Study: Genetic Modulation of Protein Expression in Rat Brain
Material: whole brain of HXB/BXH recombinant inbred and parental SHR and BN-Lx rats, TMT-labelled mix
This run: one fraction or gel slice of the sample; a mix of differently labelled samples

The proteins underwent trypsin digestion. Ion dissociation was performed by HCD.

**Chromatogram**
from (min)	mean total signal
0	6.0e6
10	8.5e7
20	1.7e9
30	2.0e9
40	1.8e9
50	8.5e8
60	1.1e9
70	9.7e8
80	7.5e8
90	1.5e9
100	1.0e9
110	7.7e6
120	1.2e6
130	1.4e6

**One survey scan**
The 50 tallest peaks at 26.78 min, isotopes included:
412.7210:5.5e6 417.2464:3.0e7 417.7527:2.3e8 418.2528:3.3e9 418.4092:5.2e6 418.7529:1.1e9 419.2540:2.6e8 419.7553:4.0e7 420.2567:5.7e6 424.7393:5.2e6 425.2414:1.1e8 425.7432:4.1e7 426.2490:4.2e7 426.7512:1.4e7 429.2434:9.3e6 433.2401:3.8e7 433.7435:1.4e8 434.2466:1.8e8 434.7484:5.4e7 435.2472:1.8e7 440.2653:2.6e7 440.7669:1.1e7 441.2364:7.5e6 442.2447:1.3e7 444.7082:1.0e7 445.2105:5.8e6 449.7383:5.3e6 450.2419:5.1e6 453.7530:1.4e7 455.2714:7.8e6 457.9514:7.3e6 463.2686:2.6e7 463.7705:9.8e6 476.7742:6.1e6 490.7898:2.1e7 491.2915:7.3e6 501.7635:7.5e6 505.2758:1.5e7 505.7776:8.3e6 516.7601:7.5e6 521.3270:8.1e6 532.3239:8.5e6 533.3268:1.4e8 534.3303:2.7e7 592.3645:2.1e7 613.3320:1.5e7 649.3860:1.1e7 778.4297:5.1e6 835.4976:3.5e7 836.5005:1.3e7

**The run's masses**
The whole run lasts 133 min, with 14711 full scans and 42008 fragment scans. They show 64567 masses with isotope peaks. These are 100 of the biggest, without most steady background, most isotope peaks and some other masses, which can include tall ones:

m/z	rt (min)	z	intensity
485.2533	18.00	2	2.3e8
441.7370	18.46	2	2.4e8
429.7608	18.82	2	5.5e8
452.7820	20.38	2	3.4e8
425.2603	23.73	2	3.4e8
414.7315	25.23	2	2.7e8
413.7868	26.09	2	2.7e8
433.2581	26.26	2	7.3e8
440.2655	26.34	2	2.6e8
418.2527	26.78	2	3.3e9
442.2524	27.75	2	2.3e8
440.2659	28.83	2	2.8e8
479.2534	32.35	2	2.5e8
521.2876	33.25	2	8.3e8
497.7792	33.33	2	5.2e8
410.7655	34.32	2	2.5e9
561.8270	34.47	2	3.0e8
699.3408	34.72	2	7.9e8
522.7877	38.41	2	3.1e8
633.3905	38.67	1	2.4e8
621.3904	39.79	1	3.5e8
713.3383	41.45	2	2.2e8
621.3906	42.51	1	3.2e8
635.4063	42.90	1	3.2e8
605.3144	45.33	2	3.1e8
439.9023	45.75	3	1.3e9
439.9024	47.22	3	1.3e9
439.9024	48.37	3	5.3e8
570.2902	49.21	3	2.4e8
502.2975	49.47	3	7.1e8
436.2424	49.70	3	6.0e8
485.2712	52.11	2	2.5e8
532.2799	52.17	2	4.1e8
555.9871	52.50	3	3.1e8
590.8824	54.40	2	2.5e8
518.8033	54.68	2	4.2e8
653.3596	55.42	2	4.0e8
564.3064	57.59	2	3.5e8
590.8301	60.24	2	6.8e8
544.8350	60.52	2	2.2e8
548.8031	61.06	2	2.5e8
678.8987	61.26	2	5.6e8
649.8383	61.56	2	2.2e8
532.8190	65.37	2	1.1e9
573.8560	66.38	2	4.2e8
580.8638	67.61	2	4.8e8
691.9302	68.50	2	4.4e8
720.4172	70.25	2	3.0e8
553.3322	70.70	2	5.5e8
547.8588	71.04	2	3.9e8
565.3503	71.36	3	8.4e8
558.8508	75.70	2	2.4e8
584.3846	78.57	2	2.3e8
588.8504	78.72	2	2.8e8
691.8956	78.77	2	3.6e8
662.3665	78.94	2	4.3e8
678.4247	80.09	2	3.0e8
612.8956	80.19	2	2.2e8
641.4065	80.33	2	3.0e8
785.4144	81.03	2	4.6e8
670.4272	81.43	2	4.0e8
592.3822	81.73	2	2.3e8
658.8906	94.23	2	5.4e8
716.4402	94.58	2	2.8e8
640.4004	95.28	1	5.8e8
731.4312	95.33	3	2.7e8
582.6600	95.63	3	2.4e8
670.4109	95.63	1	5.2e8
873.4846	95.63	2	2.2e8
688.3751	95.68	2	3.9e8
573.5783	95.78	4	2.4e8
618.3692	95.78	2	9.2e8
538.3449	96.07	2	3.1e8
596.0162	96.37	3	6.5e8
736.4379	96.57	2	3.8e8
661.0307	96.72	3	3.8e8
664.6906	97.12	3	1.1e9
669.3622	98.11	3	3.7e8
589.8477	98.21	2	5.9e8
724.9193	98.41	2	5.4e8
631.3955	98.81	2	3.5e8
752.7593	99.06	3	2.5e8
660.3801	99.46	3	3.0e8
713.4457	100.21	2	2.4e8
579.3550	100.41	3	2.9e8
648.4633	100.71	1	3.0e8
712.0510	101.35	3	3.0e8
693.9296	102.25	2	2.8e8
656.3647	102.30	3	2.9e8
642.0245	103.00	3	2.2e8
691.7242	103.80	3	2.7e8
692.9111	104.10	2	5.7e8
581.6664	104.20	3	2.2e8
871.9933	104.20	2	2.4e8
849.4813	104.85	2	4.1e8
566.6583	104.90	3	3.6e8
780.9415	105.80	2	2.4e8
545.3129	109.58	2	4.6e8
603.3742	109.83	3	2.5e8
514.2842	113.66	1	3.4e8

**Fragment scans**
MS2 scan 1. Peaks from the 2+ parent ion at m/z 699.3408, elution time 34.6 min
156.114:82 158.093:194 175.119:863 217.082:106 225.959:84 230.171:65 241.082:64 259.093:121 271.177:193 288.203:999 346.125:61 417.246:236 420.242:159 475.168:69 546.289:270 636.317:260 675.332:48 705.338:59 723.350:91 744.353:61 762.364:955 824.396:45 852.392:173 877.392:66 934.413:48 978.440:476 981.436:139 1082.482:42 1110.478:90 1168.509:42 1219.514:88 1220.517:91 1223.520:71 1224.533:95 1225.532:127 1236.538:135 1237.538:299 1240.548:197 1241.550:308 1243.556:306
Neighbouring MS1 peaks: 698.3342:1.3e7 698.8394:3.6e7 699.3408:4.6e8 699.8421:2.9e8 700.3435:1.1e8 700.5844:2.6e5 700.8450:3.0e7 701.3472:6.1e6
Rank 1: [+304.2071]-DTDSEEEIR (high, 99%)
From: Calmodulin-1 (Calm1, P0DP29) (or a close relative)
Assigned peaks:
156.114 82 unknown
158.093 194 y1-NH3
175.119 863 y1
217.082 106 int(TD)
225.959 84 unknown
230.171 65 unknown
241.082 64 int(EE-H2O)
259.093 121 int(EE)
271.177 193 y2-NH3
288.203 999 y2
346.125 61 int(SEE)
417.246 236 y3
420.242 159 b1
475.168 69 int(SEEE)
546.289 270 y4
636.317 260 b3
675.332 48 y5
705.338 59 b4-H2O
723.350 91 b4
744.353 61 y6-H2O
762.364 955 y6
824.396 45 a5
852.392 173 b5
877.392 66 y7
934.413 48 unknown
978.440 476 y8
981.436 139 b6
1082.482 42 a7
1110.478 90 b7
1168.509 42 unknown
1219.514 88 unknown
1220.517 91 unknown
1223.520 71 unknown
1224.533 95 unknown
1225.532 127 unknown
1236.538 135 unknown
1237.538 299 unknown
1240.548 197 unknown
1241.550 308 unknown
1243.556 306 unknown

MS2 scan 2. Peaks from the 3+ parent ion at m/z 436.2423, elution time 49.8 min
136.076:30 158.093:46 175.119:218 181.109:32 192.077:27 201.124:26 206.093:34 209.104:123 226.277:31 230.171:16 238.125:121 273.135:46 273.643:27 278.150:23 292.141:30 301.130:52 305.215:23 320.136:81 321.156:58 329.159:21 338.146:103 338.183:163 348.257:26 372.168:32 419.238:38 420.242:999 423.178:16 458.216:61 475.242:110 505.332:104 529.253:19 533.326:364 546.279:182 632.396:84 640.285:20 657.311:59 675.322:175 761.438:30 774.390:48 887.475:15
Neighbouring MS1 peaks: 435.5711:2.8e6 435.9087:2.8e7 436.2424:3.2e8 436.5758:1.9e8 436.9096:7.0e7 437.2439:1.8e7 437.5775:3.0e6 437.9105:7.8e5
Rank 1: [+304.2071]-DIVEAHYR (high, 99%)
From: Glutamine synthetase (Glul, P09606)
Assigned peaks:
136.076 30 immonium Y
158.093 46 y1-NH3
175.119 218 y1
181.109 32 int(AH-CO)
192.077 27 unknown
201.124 26 unknown
206.093 34 unknown
209.104 123 int(AH)
226.277 31 unknown
230.171 16 unknown
238.125 121 y3++
273.135 46 int(HY-CO)
273.643 27 y4++
278.150 23 unknown
292.141 30 unknown
301.130 52 int(HY)
305.215 23 tag ion
320.136 81 int(EAH-H2O)
321.156 58 y2-NH3
329.159 21 y5-H2O++
338.146 103 int(EAH)
338.183 163 y2
348.257 26 unknown
372.168 32 int(AHY)
419.238 38 unknown
420.242 999 b1
423.178 16 unknown
458.216 61 y3-NH3
475.242 110 y3
505.332 104 a2
529.253 19 y4-NH3
533.326 364 b2
546.279 182 y4
632.396 84 b3
640.285 20 unknown
657.311 59 y5-H2O
675.322 175 y5
761.438 30 b4
774.390 48 y6
887.475 15 y7

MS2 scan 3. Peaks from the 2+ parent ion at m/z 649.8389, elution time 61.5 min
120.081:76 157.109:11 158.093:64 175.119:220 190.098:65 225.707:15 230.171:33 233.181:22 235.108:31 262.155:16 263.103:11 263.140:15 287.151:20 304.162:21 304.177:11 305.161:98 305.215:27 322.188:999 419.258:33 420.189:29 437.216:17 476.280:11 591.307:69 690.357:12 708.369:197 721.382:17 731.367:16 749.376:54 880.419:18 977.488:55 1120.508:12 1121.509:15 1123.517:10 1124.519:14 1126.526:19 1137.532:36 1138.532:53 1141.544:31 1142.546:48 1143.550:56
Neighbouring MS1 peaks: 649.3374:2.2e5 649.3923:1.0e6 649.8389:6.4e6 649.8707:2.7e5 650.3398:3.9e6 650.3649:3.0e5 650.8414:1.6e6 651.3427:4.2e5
Rank 1: [+304.2071]-NGDGTIDFR (high, 99%)
From: Neurocalcin-delta (Ncald, Q5PQN0) (or a close relative)
Assigned peaks:
120.081 76 immonium F
157.109 11 y1-H2O
158.093 64 y1-NH3
175.119 220 y1
190.098 65 unknown
225.707 15 unknown
230.171 33 unknown
233.181 22 unknown
235.108 31 int(DF-CO)
262.155 16 unknown
263.103 11 int(DF)
263.140 15 unknown
287.151 20 unknown
304.162 21 unknown
304.177 11 y2-H2O
305.161 98 y2-NH3
305.215 27 tag ion
322.188 999 y2
419.258 33 b1
420.189 29 y3-NH3
437.216 17 y3
476.280 11 b2
591.307 69 b3
690.357 12 y6-H2O
708.369 197 y6
721.382 17 a5
731.367 16 b5-H2O
749.376 54 b5
880.419 18 y8
977.488 55 b7
1120.508 12 unknown
1121.509 15 unknown
1123.517 10 unknown
1124.519 14 unknown
1126.526 19 unknown
1137.532 36 unknown
1138.532 53 unknown
1141.544 31 unknown
1142.546 48 unknown
1143.550 56 unknown

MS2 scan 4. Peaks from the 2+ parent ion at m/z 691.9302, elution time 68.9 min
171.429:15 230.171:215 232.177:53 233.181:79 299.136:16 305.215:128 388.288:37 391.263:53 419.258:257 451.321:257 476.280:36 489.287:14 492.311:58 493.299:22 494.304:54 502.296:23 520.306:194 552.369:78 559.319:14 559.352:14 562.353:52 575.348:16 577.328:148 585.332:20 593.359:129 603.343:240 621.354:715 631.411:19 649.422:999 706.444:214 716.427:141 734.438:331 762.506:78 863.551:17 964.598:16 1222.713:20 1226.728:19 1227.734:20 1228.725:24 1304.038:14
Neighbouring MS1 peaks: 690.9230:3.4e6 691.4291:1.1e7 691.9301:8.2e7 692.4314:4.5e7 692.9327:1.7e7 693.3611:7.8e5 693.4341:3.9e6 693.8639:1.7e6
Rank 1: [+304.2071]-NTTIPTK[+304.2071] (high, 99%)
From: Heat shock cognate 71 kDa protein (Hspa8, P63018) (or a close relative)
Assigned peaks:
171.429 15 unknown
230.171 215 unknown
232.177 53 unknown
233.181 79 unknown
299.136 16 unknown
305.215 128 tag ion
388.288 37 unknown
391.263 53 a1
419.258 257 b1
451.321 257 y1
476.280 36 unknown
489.287 14 unknown
492.311 58 a2
493.299 22 unknown
494.304 54 unknown
502.296 23 b2-H2O
520.306 194 b2
552.369 78 y2
559.319 14 unknown
559.352 14 unknown
562.353 52 unknown
575.348 16 unknown
577.328 148 unknown
585.332 20 unknown
593.359 129 a3
603.343 240 b3-H2O
621.354 715 b3
631.411 19 y3-H2O
649.422 999 y3
706.444 214 a4
716.427 141 b4-H2O
734.438 331 b4
762.506 78 y4
863.551 17 y5
964.598 16 y6
1222.713 20 unknown
1226.728 19 unknown
1227.734 20 unknown
1228.725 24 unknown
1304.038 14 unknown

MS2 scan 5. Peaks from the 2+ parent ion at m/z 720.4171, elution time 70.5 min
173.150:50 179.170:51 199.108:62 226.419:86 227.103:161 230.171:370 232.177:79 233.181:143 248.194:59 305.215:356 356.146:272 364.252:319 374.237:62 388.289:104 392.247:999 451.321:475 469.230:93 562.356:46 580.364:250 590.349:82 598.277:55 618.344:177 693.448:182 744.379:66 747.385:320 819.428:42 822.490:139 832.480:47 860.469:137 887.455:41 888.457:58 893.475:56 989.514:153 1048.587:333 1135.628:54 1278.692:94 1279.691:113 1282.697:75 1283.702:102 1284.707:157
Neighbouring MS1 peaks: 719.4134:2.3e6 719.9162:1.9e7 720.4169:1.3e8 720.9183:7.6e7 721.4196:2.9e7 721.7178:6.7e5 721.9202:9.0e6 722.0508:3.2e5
Rank 1: [+304.2071]-SPEEIEK[+304.2071] (medium, 80%); or [+304.2071]-SPEELEK[+304.2071] (very low, 15%)
From: Proteasome subunit alpha type-7 (Psma7, P48004) (or a close relative)
Assigned peaks (top candidate):
173.150 50 unknown
179.170 51 unknown
199.108 62 int(PE-CO)
226.419 86 unknown
227.103 161 int(PE)
230.171 370 unknown
232.177 79 unknown
233.181 143 unknown
248.194 59 unknown
305.215 356 tag ion
356.146 272 int(PEE)
364.252 319 a1
374.237 62 unknown
388.289 104 unknown
392.247 999 b1
451.321 475 y1
469.230 93 int(PEEI)
562.356 46 y2-H2O
580.364 250 y2
590.349 82 a3
598.277 55 int(PEEIE)
618.344 177 b3
693.448 182 y3
744.379 66 unknown
747.385 320 b4
819.428 42 unknown
822.490 139 y4
832.480 47 a5
860.469 137 b5
887.455 41 unknown
888.457 58 unknown
893.475 56 unknown
989.514 153 b6
1048.587 333 y6
1135.628 54 unknown
1278.692 94 unknown
1279.691 113 unknown
1282.697 75 unknown
1283.702 102 unknown
1284.707 157 unknown

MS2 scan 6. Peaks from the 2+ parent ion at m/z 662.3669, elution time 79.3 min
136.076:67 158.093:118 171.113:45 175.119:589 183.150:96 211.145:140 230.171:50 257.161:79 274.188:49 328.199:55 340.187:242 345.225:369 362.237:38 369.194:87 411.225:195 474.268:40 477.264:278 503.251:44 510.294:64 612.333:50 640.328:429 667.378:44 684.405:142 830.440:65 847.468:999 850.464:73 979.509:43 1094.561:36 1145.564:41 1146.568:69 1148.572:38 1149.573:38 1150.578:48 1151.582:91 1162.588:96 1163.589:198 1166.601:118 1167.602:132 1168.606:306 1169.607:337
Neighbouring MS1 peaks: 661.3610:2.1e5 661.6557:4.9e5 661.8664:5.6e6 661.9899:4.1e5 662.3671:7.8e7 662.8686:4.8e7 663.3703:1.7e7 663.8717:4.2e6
Rank 1: [+304.2071]-GDYPLEAVR (high, 99%)
From: Pyruvate kinase PKM (Pkm, P11980)
Assigned peaks:
136.076 67 immonium Y
158.093 118 y1-NH3
171.113 45 int(AV)
175.119 589 y1
183.150 96 int(PL-CO)
211.145 140 int(PL)
230.171 50 unknown
257.161 79 y2-NH3
274.188 49 y2
328.199 55 y3-NH3
340.187 242 int(PLE)
345.225 369 y3
362.237 38 b1
369.194 87 unknown
411.225 195 int(PLEA)
474.268 40 y4
477.264 278 b2
503.251 44 int(YPLE)
510.294 64 int(PLEAV)
612.333 50 a3
640.328 429 b3
667.378 44 y6-NH3
684.405 142 y6
830.440 65 y7-NH3
847.468 999 y7
850.464 73 b5
979.509 43 b6
1094.561 36 unknown
1145.564 41 unknown
1146.568 69 unknown
1148.572 38 unknown
1149.573 38 unknown
1150.578 48 unknown
1151.582 91 unknown
1162.588 96 unknown
1163.589 198 unknown
1166.601 118 unknown
1167.602 132 unknown
1168.606 306 unknown
1169.607 337 unknown

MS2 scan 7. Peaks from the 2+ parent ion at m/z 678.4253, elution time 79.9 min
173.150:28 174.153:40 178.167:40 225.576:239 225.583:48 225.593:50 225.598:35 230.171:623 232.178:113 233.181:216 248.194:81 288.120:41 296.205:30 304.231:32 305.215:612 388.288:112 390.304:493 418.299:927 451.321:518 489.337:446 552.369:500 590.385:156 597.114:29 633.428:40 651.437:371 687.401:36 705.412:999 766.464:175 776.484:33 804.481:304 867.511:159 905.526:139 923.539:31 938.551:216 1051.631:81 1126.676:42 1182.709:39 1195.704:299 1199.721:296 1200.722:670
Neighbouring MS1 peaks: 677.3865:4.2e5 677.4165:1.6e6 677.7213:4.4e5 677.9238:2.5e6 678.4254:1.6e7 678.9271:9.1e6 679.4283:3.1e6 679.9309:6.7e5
Rank 1: [+304.2071]-LATDVTK[+304.2071] (high, 98%)
From: Albumin (Alb, P02770)
Assigned peaks:
173.150 28 unknown
174.153 40 unknown
178.167 40 unknown
225.576 239 unknown
225.583 48 unknown
225.593 50 unknown
225.598 35 unknown
230.171 623 unknown
232.178 113 unknown
233.181 216 unknown
248.194 81 unknown
288.120 41 int(ATD)
296.205 30 unknown
304.231 32 unknown
305.215 612 tag ion
388.288 112 unknown
390.304 493 a1
418.299 927 b1
451.321 518 y1
489.337 446 b2
552.369 500 y2
590.385 156 b3
597.114 29 unknown
633.428 40 y3-H2O
651.437 371 y3
687.401 36 b4-H2O
705.412 999 b4
766.464 175 y4
776.484 33 a5
804.481 304 b5
867.511 159 y5
905.526 139 b6
923.539 31 unknown
938.551 216 y6
1051.631 81 unknown
1126.676 42 unknown
1182.709 39 unknown
1195.704 299 unknown
1199.721 296 unknown
1200.722 670 unknown

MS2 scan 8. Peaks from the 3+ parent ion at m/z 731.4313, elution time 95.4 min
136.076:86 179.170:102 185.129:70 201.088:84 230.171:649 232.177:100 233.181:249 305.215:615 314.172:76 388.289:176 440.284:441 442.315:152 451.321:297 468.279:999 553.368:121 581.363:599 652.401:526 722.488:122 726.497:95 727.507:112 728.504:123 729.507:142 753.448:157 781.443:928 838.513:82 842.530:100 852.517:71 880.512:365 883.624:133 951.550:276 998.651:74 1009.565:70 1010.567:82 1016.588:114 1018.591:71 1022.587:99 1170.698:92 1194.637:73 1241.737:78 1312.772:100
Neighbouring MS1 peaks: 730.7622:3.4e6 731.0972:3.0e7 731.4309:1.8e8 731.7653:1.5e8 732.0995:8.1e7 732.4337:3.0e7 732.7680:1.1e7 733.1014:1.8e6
Rank 1: [+304.2071]-YLAEVAAGDDK[+304.2071]K[+304.2071] (high, 99%)
From: 14-3-3 protein zeta/delta (Ywhaz, P63102)
Assigned peaks:
136.076 86 immonium Y
179.170 102 unknown
185.129 70 int(LA)
201.088 84 int(AE)
230.171 649 unknown
232.177 100 unknown
233.181 249 unknown
305.215 615 tag ion
314.172 76 int(LAE)
388.289 176 unknown
440.284 441 a1
442.315 152 y2++
451.321 297 y1
468.279 999 b1
553.368 121 a2
581.363 599 b2
652.401 526 b3
722.488 122 unknown
726.497 95 unknown
727.507 112 unknown
728.504 123 unknown
729.507 142 unknown
753.448 157 a4
781.443 928 b4
838.513 82 unknown
842.530 100 unknown
852.517 71 a5
880.512 365 b5
883.624 133 y2
951.550 276 b6
998.651 74 y3
1009.565 70 unknown
1010.567 82 unknown
1016.588 114 unknown
1018.591 71 unknown
1022.587 99 b7
1170.698 92 y5
1194.637 73 b9
1241.737 78 y6
1312.772 100 y7

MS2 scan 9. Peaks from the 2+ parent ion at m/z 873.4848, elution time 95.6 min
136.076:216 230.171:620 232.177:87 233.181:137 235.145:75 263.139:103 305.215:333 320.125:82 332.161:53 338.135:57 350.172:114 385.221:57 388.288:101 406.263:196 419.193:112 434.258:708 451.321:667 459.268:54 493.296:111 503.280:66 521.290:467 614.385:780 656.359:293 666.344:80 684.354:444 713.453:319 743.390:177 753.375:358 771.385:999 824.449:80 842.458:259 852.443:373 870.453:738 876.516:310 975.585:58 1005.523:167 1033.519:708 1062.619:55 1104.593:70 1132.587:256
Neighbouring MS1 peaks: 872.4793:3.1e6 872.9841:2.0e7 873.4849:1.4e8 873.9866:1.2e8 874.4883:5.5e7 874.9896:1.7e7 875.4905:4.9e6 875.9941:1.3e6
Rank 1: [+304.2071]-ESYSVYVYK[+304.2071] (high, 99%)
From: Histone H2B type 1 (Q00715)
Assigned peaks:
136.076 216 immonium Y
230.171 620 unknown
232.177 87 unknown
233.181 137 unknown
235.145 75 int(VY-CO)
263.139 103 int(VY)
305.215 333 tag ion
320.125 82 int(SYS-H2O)
332.161 53 int(YSV-H2O)
338.135 57 int(SYS)
350.172 114 int(YSV)
385.221 57 unknown
388.288 101 unknown
406.263 196 a1
419.193 112 unknown
434.258 708 b1
451.321 667 y1
459.268 54 unknown
493.296 111 a2
503.280 66 b2-H2O
521.290 467 b2
614.385 780 y2
656.359 293 a3
666.344 80 b3-H2O
684.354 444 b3
713.453 319 y3
743.390 177 a4
753.375 358 b4-H2O
771.385 999 b4
824.449 80 unknown
842.458 259 a5
852.443 373 b5-H2O
870.453 738 b5
876.516 310 y4
975.585 58 y5
1005.523 167 a6
1033.519 708 b6
1062.619 55 y6
1104.593 70 a7
1132.587 256 b7

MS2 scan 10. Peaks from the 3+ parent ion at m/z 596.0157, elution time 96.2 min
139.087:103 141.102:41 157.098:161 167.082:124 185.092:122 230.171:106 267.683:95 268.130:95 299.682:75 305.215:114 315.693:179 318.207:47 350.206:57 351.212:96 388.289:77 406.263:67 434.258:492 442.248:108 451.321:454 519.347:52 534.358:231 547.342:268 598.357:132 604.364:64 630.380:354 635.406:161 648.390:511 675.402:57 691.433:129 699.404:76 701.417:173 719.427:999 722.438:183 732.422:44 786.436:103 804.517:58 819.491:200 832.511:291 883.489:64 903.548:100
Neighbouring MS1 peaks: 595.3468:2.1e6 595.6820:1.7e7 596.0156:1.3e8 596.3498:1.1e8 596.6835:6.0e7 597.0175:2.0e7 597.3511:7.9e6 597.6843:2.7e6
Rank 1: [+304.2071]-EITALAPSTM[+15.9949]K[+304.2071] (high, 99%)
From: Actin, cytoplasmic 2 (Actg1, P63259) (or a close relative)
Assigned peaks:
139.087 103 unknown
141.102 41 unknown
157.098 161 int(PS-CO)
167.082 124 int(PS-H2O)
185.092 122 int(PS)
230.171 106 unknown
267.683 95 y2-CH4SO++
268.130 95 unknown
299.682 75 y2++
305.215 114 tag ion
315.693 179 unknown
318.207 47 y3-CH4SO++
350.206 57 y3++
351.212 96 unknown
388.289 77 unknown
406.263 67 a1
434.258 492 b1
442.248 108 y5++
451.321 454 y1
519.347 52 a2
534.358 231 y2-CH4SO
547.342 268 b2
598.357 132 y2
604.364 64 unknown
630.380 354 b3-H2O
635.406 161 y3-CH4SO
648.390 511 b3
675.402 57 unknown
691.433 129 a4
699.404 76 y3
701.417 173 b4-H2O
719.427 999 b4
722.438 183 y4-CH4SO
732.422 44 unknown
786.436 103 y4
804.517 58 a5
819.491 200 y5-CH4SO
832.511 291 b5
883.489 64 y5
903.548 100 b6

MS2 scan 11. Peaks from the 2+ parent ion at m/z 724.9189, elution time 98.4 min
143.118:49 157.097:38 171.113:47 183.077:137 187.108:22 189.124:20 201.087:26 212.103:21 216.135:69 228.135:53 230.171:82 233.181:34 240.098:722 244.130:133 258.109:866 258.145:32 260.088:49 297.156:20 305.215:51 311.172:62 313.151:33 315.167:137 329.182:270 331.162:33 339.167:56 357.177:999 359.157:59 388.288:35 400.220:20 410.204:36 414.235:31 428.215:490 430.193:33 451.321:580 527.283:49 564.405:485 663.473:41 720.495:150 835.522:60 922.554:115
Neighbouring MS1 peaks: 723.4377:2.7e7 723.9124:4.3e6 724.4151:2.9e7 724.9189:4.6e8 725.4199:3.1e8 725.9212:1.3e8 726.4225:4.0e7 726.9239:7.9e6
Rank 1: [+42.0106]-ASGVAVSDGVIK[+304.2071] (high, 99%)
From: Cofilin-1 (Cfl1, P45592)
Assigned peaks:
143.118 49 int(VA-CO)
157.097 38 int(GV)
171.113 47 int(VA)
183.077 137 b2-H2O
187.108 22 int(VS)
189.124 20 unknown
201.087 26 b2
212.103 21 unknown
216.135 69 unknown
228.135 53 int(GVA)
230.171 82 unknown
233.181 34 unknown
240.098 722 b3-H2O
244.130 133 int(SGV)
258.109 866 b3
258.145 32 int(AVS)
260.088 49 int(SDG)
297.156 20 unknown
305.215 51 tag ion
311.172 62 unknown
313.151 33 unknown
315.167 137 int(SGVA)
329.182 270 a4
331.162 33 unknown
339.167 56 b4-H2O
357.177 999 b4
359.157 59 int(VSDG)
388.288 35 unknown
400.220 20 a5
410.204 36 b5-H2O
414.235 31 unknown
428.215 490 b5
430.193 33 unknown
451.321 580 y1
527.283 49 b6
564.405 485 y2
663.473 41 y3
720.495 150 y4
835.522 60 y5
922.554 115 y6

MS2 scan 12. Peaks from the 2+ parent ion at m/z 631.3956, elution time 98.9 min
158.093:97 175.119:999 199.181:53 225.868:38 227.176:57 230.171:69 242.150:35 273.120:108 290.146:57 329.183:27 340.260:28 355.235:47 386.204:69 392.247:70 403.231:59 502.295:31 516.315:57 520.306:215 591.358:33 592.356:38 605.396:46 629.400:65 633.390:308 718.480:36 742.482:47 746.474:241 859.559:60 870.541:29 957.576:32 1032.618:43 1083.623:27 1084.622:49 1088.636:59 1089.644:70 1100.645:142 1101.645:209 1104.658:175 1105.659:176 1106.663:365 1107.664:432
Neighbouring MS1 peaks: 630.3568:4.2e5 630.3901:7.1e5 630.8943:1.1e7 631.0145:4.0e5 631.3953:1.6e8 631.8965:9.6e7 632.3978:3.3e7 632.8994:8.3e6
Rank 1: [+304.2071]-SQLLILDR (low, 55%); or [+304.2071]-SQLLIIDR (low, 40%)
From: Syntaxin-binding protein 1 (Stxbp1, P61765)
Assigned peaks (top candidate):
158.093 97 y1-NH3
175.119 999 y1
199.181 53 int(LL-CO)
225.868 38 unknown
227.176 57 int(LL)
230.171 69 unknown
242.150 35 int(QL)
273.120 108 y2-NH3
290.146 57 y2
329.183 27 unknown
340.260 28 int(LLI)
355.235 47 int(QLL)
386.204 69 y3-NH3
392.247 70 b1
403.231 59 y3
502.295 31 b2-H2O
516.315 57 y4
520.306 215 b2
591.358 33 unknown
592.356 38 unknown
605.396 46 a3
629.400 65 y5
633.390 308 b3
718.480 36 a4
742.482 47 y6
746.474 241 b4
859.559 60 b5
870.541 29 y7
957.576 32 unknown
1032.618 43 unknown
1083.623 27 unknown
1084.622 49 unknown
1088.636 59 unknown
1089.644 70 unknown
1100.645 142 unknown
1101.645 209 unknown
1104.658 175 unknown
1105.659 176 unknown
1106.663 365 unknown
1107.664 432 unknown

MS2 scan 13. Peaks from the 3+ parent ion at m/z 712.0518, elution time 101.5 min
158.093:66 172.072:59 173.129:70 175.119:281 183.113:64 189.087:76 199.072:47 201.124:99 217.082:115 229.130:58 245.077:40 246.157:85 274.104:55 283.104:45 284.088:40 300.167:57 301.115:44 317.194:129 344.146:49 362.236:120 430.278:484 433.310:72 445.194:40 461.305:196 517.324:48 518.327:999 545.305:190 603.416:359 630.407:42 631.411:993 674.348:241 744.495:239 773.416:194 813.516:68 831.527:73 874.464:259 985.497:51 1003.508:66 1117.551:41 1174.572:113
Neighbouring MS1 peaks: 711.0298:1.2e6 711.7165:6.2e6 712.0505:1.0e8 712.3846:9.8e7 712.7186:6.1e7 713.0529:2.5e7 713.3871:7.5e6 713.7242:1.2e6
Rank 1: [+304.2071]-GVGIISEGNETVEDIAAR (high, 99%)
From: Sodium/potassium-transporting ATPase subunit alpha-2 (Atp1a2, P06686) (or a close relative)
Assigned peaks:
158.093 66 y1-NH3
172.072 59 int(GN)
173.129 70 int(IS-CO)
175.119 281 y1
183.113 64 int(IS-H2O)
189.087 76 int(SE-CO)
199.072 47 int(SE-H2O)
201.124 99 int(IS)
217.082 115 int(SE)
229.130 58 y2-NH3
245.077 40 int(ED)
246.157 85 y2
274.104 55 int(SEG)
283.104 45 int(EGN-H2O)
284.088 40 unknown
300.167 57 y3-NH3
301.115 44 int(EGN)
317.194 129 y3
344.146 49 int(VED)
362.236 120 b1
430.278 484 y4
433.310 72 a2
445.194 40 int(TVED)
461.305 196 b2
517.324 48 unknown
518.327 999 b3
545.305 190 y5
603.416 359 a4
630.407 42 unknown
631.411 993 b4
674.348 241 y6
744.495 239 b5
773.416 194 y7
813.516 68 b6-H2O
831.527 73 b6
874.464 259 y8
985.497 51 y9-H2O
1003.508 66 y9
1117.551 41 y10
1174.572 113 y11

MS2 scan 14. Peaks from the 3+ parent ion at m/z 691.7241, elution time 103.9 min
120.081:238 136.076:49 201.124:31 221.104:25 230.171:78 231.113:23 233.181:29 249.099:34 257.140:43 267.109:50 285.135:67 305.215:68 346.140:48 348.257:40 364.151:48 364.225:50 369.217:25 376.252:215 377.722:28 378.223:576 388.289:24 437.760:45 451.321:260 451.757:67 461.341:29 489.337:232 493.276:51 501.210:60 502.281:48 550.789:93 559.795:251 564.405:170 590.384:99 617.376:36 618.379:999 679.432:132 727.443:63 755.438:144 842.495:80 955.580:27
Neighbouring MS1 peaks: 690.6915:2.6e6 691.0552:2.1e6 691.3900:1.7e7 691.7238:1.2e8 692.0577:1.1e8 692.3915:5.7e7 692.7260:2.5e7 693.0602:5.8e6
Rank 1: [+304.2071]-ALEHFTDLYDIK[+304.2071] (high, 99%)
From: Clathrin heavy chain 1 (Cltc, P11442)
Assigned peaks:
120.081 238 immonium F
136.076 49 immonium Y
201.124 31 unknown
221.104 25 unknown
230.171 78 unknown
231.113 23 unknown
233.181 29 unknown
249.099 34 int(EH-H2O)
257.140 43 int(HF-CO)
267.109 50 int(EH)
285.135 67 int(HF)
305.215 68 tag ion
346.140 48 int(FTD-H2O)
348.257 40 a1
364.151 48 int(FTD)
364.225 50 unknown
369.217 25 b4-H2O++
376.252 215 b1
377.722 28 unknown
378.223 576 b4++
388.289 24 unknown
437.760 45 unknown
451.321 260 y1
451.757 67 b5++
461.341 29 a2
489.337 232 b2
493.276 51 b6-H2O++
501.210 60 int(HFTD)
502.281 48 b6++
550.789 93 b7-H2O++
559.795 251 b7++
564.405 170 y2
590.384 99 a3
617.376 36 unknown
618.379 999 b3
679.432 132 y3
727.443 63 a4
755.438 144 b4
842.495 80 y4
955.580 27 y5

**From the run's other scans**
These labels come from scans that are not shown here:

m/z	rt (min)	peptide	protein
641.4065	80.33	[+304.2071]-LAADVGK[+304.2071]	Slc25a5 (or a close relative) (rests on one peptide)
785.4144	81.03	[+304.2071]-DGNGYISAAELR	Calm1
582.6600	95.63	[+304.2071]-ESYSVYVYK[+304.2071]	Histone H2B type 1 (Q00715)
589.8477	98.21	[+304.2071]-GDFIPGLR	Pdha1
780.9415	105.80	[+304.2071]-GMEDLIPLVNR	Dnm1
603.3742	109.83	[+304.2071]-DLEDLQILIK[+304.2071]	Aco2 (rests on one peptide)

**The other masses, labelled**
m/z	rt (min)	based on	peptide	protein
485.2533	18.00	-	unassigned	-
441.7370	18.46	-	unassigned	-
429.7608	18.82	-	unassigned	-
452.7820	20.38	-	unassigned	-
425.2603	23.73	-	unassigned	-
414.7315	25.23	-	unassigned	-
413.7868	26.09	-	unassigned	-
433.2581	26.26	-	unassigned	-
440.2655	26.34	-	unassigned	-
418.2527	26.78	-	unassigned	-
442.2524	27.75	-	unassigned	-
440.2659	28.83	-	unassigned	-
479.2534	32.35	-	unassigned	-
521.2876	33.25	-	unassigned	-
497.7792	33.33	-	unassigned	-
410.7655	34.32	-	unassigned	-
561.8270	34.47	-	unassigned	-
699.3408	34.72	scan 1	[+304.2071]-DTDSEEEIR	Calm1 (or a close relative)
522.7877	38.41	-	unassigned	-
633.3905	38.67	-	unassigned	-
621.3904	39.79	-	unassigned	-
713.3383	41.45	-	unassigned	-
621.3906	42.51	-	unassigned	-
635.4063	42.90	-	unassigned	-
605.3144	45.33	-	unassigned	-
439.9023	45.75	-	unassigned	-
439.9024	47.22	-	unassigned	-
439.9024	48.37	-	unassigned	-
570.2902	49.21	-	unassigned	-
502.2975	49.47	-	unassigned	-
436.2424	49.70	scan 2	[+304.2071]-DIVEAHYR	Glul
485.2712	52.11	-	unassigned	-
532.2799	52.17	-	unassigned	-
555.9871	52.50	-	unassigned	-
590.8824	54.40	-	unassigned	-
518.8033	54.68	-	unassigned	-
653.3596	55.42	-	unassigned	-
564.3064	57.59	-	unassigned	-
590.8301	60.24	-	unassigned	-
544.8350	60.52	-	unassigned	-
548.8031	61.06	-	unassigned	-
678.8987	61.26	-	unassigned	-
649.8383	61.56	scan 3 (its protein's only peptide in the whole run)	[+304.2071]-NGDGTIDFR	Ncald (or a close relative) (rests on one peptide)
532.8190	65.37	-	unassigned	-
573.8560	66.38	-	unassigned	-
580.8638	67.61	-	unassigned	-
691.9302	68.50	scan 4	[+304.2071]-NTTIPTK[+304.2071]	Hspa8 (or a close relative)
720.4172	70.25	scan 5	[+304.2071]-SPEEIEK[+304.2071] (I or L uncertain)	Psma7 (or a close relative)
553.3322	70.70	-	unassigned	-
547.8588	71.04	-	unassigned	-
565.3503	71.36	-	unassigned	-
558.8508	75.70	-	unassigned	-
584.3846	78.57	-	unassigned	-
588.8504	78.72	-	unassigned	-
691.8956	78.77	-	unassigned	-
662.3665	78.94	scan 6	[+304.2071]-GDYPLEAVR	Pkm
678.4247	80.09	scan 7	[+304.2071]-LATDVTK[+304.2071]	Alb
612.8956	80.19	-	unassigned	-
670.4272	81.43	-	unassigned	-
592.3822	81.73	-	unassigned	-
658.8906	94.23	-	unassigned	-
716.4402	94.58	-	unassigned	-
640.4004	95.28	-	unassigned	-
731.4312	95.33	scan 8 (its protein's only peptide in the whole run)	[+304.2071]-YLAEVAAGDDK[+304.2071]K[+304.2071]	Ywhaz (rests on one peptide)
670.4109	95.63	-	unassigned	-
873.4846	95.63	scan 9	[+304.2071]-ESYSVYVYK[+304.2071]	Histone H2B type 1 (Q00715)
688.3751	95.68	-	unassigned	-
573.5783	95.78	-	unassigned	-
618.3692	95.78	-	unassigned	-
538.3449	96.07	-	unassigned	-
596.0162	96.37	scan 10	[+304.2071]-EITALAPSTM[+15.9949]K[+304.2071]	Actg1 (or a close relative)
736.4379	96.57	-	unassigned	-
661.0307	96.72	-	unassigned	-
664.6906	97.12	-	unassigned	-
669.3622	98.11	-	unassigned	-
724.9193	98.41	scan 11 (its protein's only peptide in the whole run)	[+42.0106]-ASGVAVSDGVIK[+304.2071]	Cfl1 (rests on one peptide)
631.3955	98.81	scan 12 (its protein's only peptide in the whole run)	[+304.2071]-SQLLILDR (I or L uncertain)	Stxbp1 (rests on one peptide)
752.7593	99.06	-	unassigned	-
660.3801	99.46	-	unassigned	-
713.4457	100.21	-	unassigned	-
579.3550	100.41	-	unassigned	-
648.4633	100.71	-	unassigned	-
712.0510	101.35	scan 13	[+304.2071]-GVGIISEGNETVEDIAAR	Atp1a2 (or a close relative)
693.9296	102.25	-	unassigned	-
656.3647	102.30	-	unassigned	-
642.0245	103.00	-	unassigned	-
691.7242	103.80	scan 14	[+304.2071]-ALEHFTDLYDIK[+304.2071]	Cltc
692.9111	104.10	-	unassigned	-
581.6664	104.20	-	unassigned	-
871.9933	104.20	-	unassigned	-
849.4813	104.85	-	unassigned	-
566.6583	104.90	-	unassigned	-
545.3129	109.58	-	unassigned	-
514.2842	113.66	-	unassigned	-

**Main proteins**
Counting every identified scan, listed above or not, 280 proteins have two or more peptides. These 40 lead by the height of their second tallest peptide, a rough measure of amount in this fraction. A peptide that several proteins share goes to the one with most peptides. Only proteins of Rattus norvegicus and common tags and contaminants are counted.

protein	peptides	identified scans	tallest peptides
Actin, cytoplasmic 2 (Actg1, P63259) (or a close relative)	3	40	7.2e8 6.5e8 1.8e7
Calmodulin-1 (Calm1, P0DP29)	4	64	7.9e8 4.6e8 9.8e6
Dynamin-1 (Dnm1, P21575)	5	40	2.4e8 1.5e8 9.6e7
Transitional endoplasmic reticulum ATPase (Vcp, P46462)	3	5	1.5e8 8.6e7 4.9e7
Spectrin beta chain (Sptbn1, A6JQC5)	4	7	1.8e8 8.3e7 3.7e7
Spectrin alpha chain, non-erythrocytic 1 (Sptan1, P16086)	11	28	3.2e8 7.9e7 5.3e7
Clathrin heavy chain 1 (Cltc, P11442)	6	21	2.7e8 6.9e7 4.7e7
Cytoplasmic dynein 1 heavy chain 1 (Dync1h1, P38650)	8	15	1.0e8 6.6e7 5.7e7
Dynamin-1-like protein (Dnm1l, O35303)	3	6	8.4e7 6.1e7 4.4e7
Isoaspartyl peptidase/L-asparaginase (Asrgl1, Q8VI04)	2	2	6.1e7 5.9e7
Dihydropyrimidinase-related protein 2 (Dpysl2, A0A8I6ANE0)	4	9	1.1e8 5.8e7 4.9e6
Microtubule-associated protein 1B (Map1b, P15205)	6	15	6.9e7 5.5e7 1.5e7
Contactin-1 (Cntn1, Q63198)	4	8	7.3e7 4.8e7 4.7e7
Heat shock cognate 71 kDa protein (Hspa8, P63018)	5	23	4.4e8 4.7e7 3.9e6
Erythrocyte membrane protein band 4.1-like 3 (Epb41l3, A6KF70)	3	15	6.2e7 4.7e7 6.4e6
Neurofilament medium polypeptide (Nefm, P12839)	3	8	6.7e7 4.7e7 4.5e6
Microtubule-associated protein 2 (Map2, P15146)	5	20	4.3e7 4.0e7 3.5e7
Neurofilament heavy polypeptide (Nefh, P16884)	5	7	5.4e7 3.9e7 8.2e6
Microtubule-associated protein 1A (Map1a, P34926)	7	19	6.1e7 3.8e7 1.6e7
Eukaryotic initiation factor 4A-II (Eif4a2, Q5RKI1)	2	2	1.3e8 3.8e7
Glutamine synthetase (Glul, P09606)	3	11	6.0e8 3.6e7 1.2e7
Heat shock 70 kDa protein 4 (Hspa4, O88600)	3	10	6.0e7 3.6e7 2.3e7
Proteasome subunit alpha type-7 (Psma7, P48004)	2	6	3.0e8 3.5e7
EF-hand domain-containing protein D2 (Efhd2, Q4FZY0)	4	11	8.8e7 3.3e7 3.3e6
ATP-dependent 6-phosphofructokinase, platelet type (Pfkp, P47860)	4	13	4.6e7 3.2e7 1.7e7
Dynamin-like GTPase OPA1, mitochondrial (Opa1, Q2TA68)	3	8	6.6e7 3.2e7 2.4e7
Spectrin beta chain, non-erythrocytic 2 (Sptbn2, Q9QWN8)	4	7	8.8e7 3.1e7 3.0e7
Heat shock 70 kDa protein 4L (Hspa4l, F7F2F3)	4	7	5.6e7 3.0e7 5.8e6
Sarcoplasmic/endoplasmic reticulum calcium ATPase 2 (Atp2a2, P11507)	5	12	5.9e7 2.9e7 1.2e7
Plectin (Plec, P30427)	11	17	3.9e7 2.8e7 2.3e7
Stress-70 protein, mitochondrial (Hspa9, P48721)	2	6	9.2e7 2.8e7
Pyruvate dehydrogenase E1 component subunit beta, mitochondrial (Pdhb, P49432)	2	10	9.3e7 2.6e7
Endoplasmin (Hsp90b1, Q66HD0)	4	9	4.3e7 2.5e7 5.2e6
Hemoglobin subunit beta-1 (Hbb, P02091)	3	9	6.1e7 2.4e7 5.8e6
Galactose mutarotase (Galm, Q66HG4)	2	3	2.9e7 2.3e7
Pyruvate kinase PKM (Pkm, P11980)	3	10	4.3e8 2.1e7 1.1e7
Protein bassoon (Bsn, O88778)	4	5	3.4e7 2.1e7 1.0e7
Alpha-adducin (Add1, Q63028)	2	5	1.4e8 2.1e7
Protein associated with LIN7 2, MAGUK p55 family member (Pals2, B5DFE0)	2	3	5.5e7 2.1e7
Flotillin-2 (Flot2, Q9Z2S9)	2	5	8.7e7 2.0e7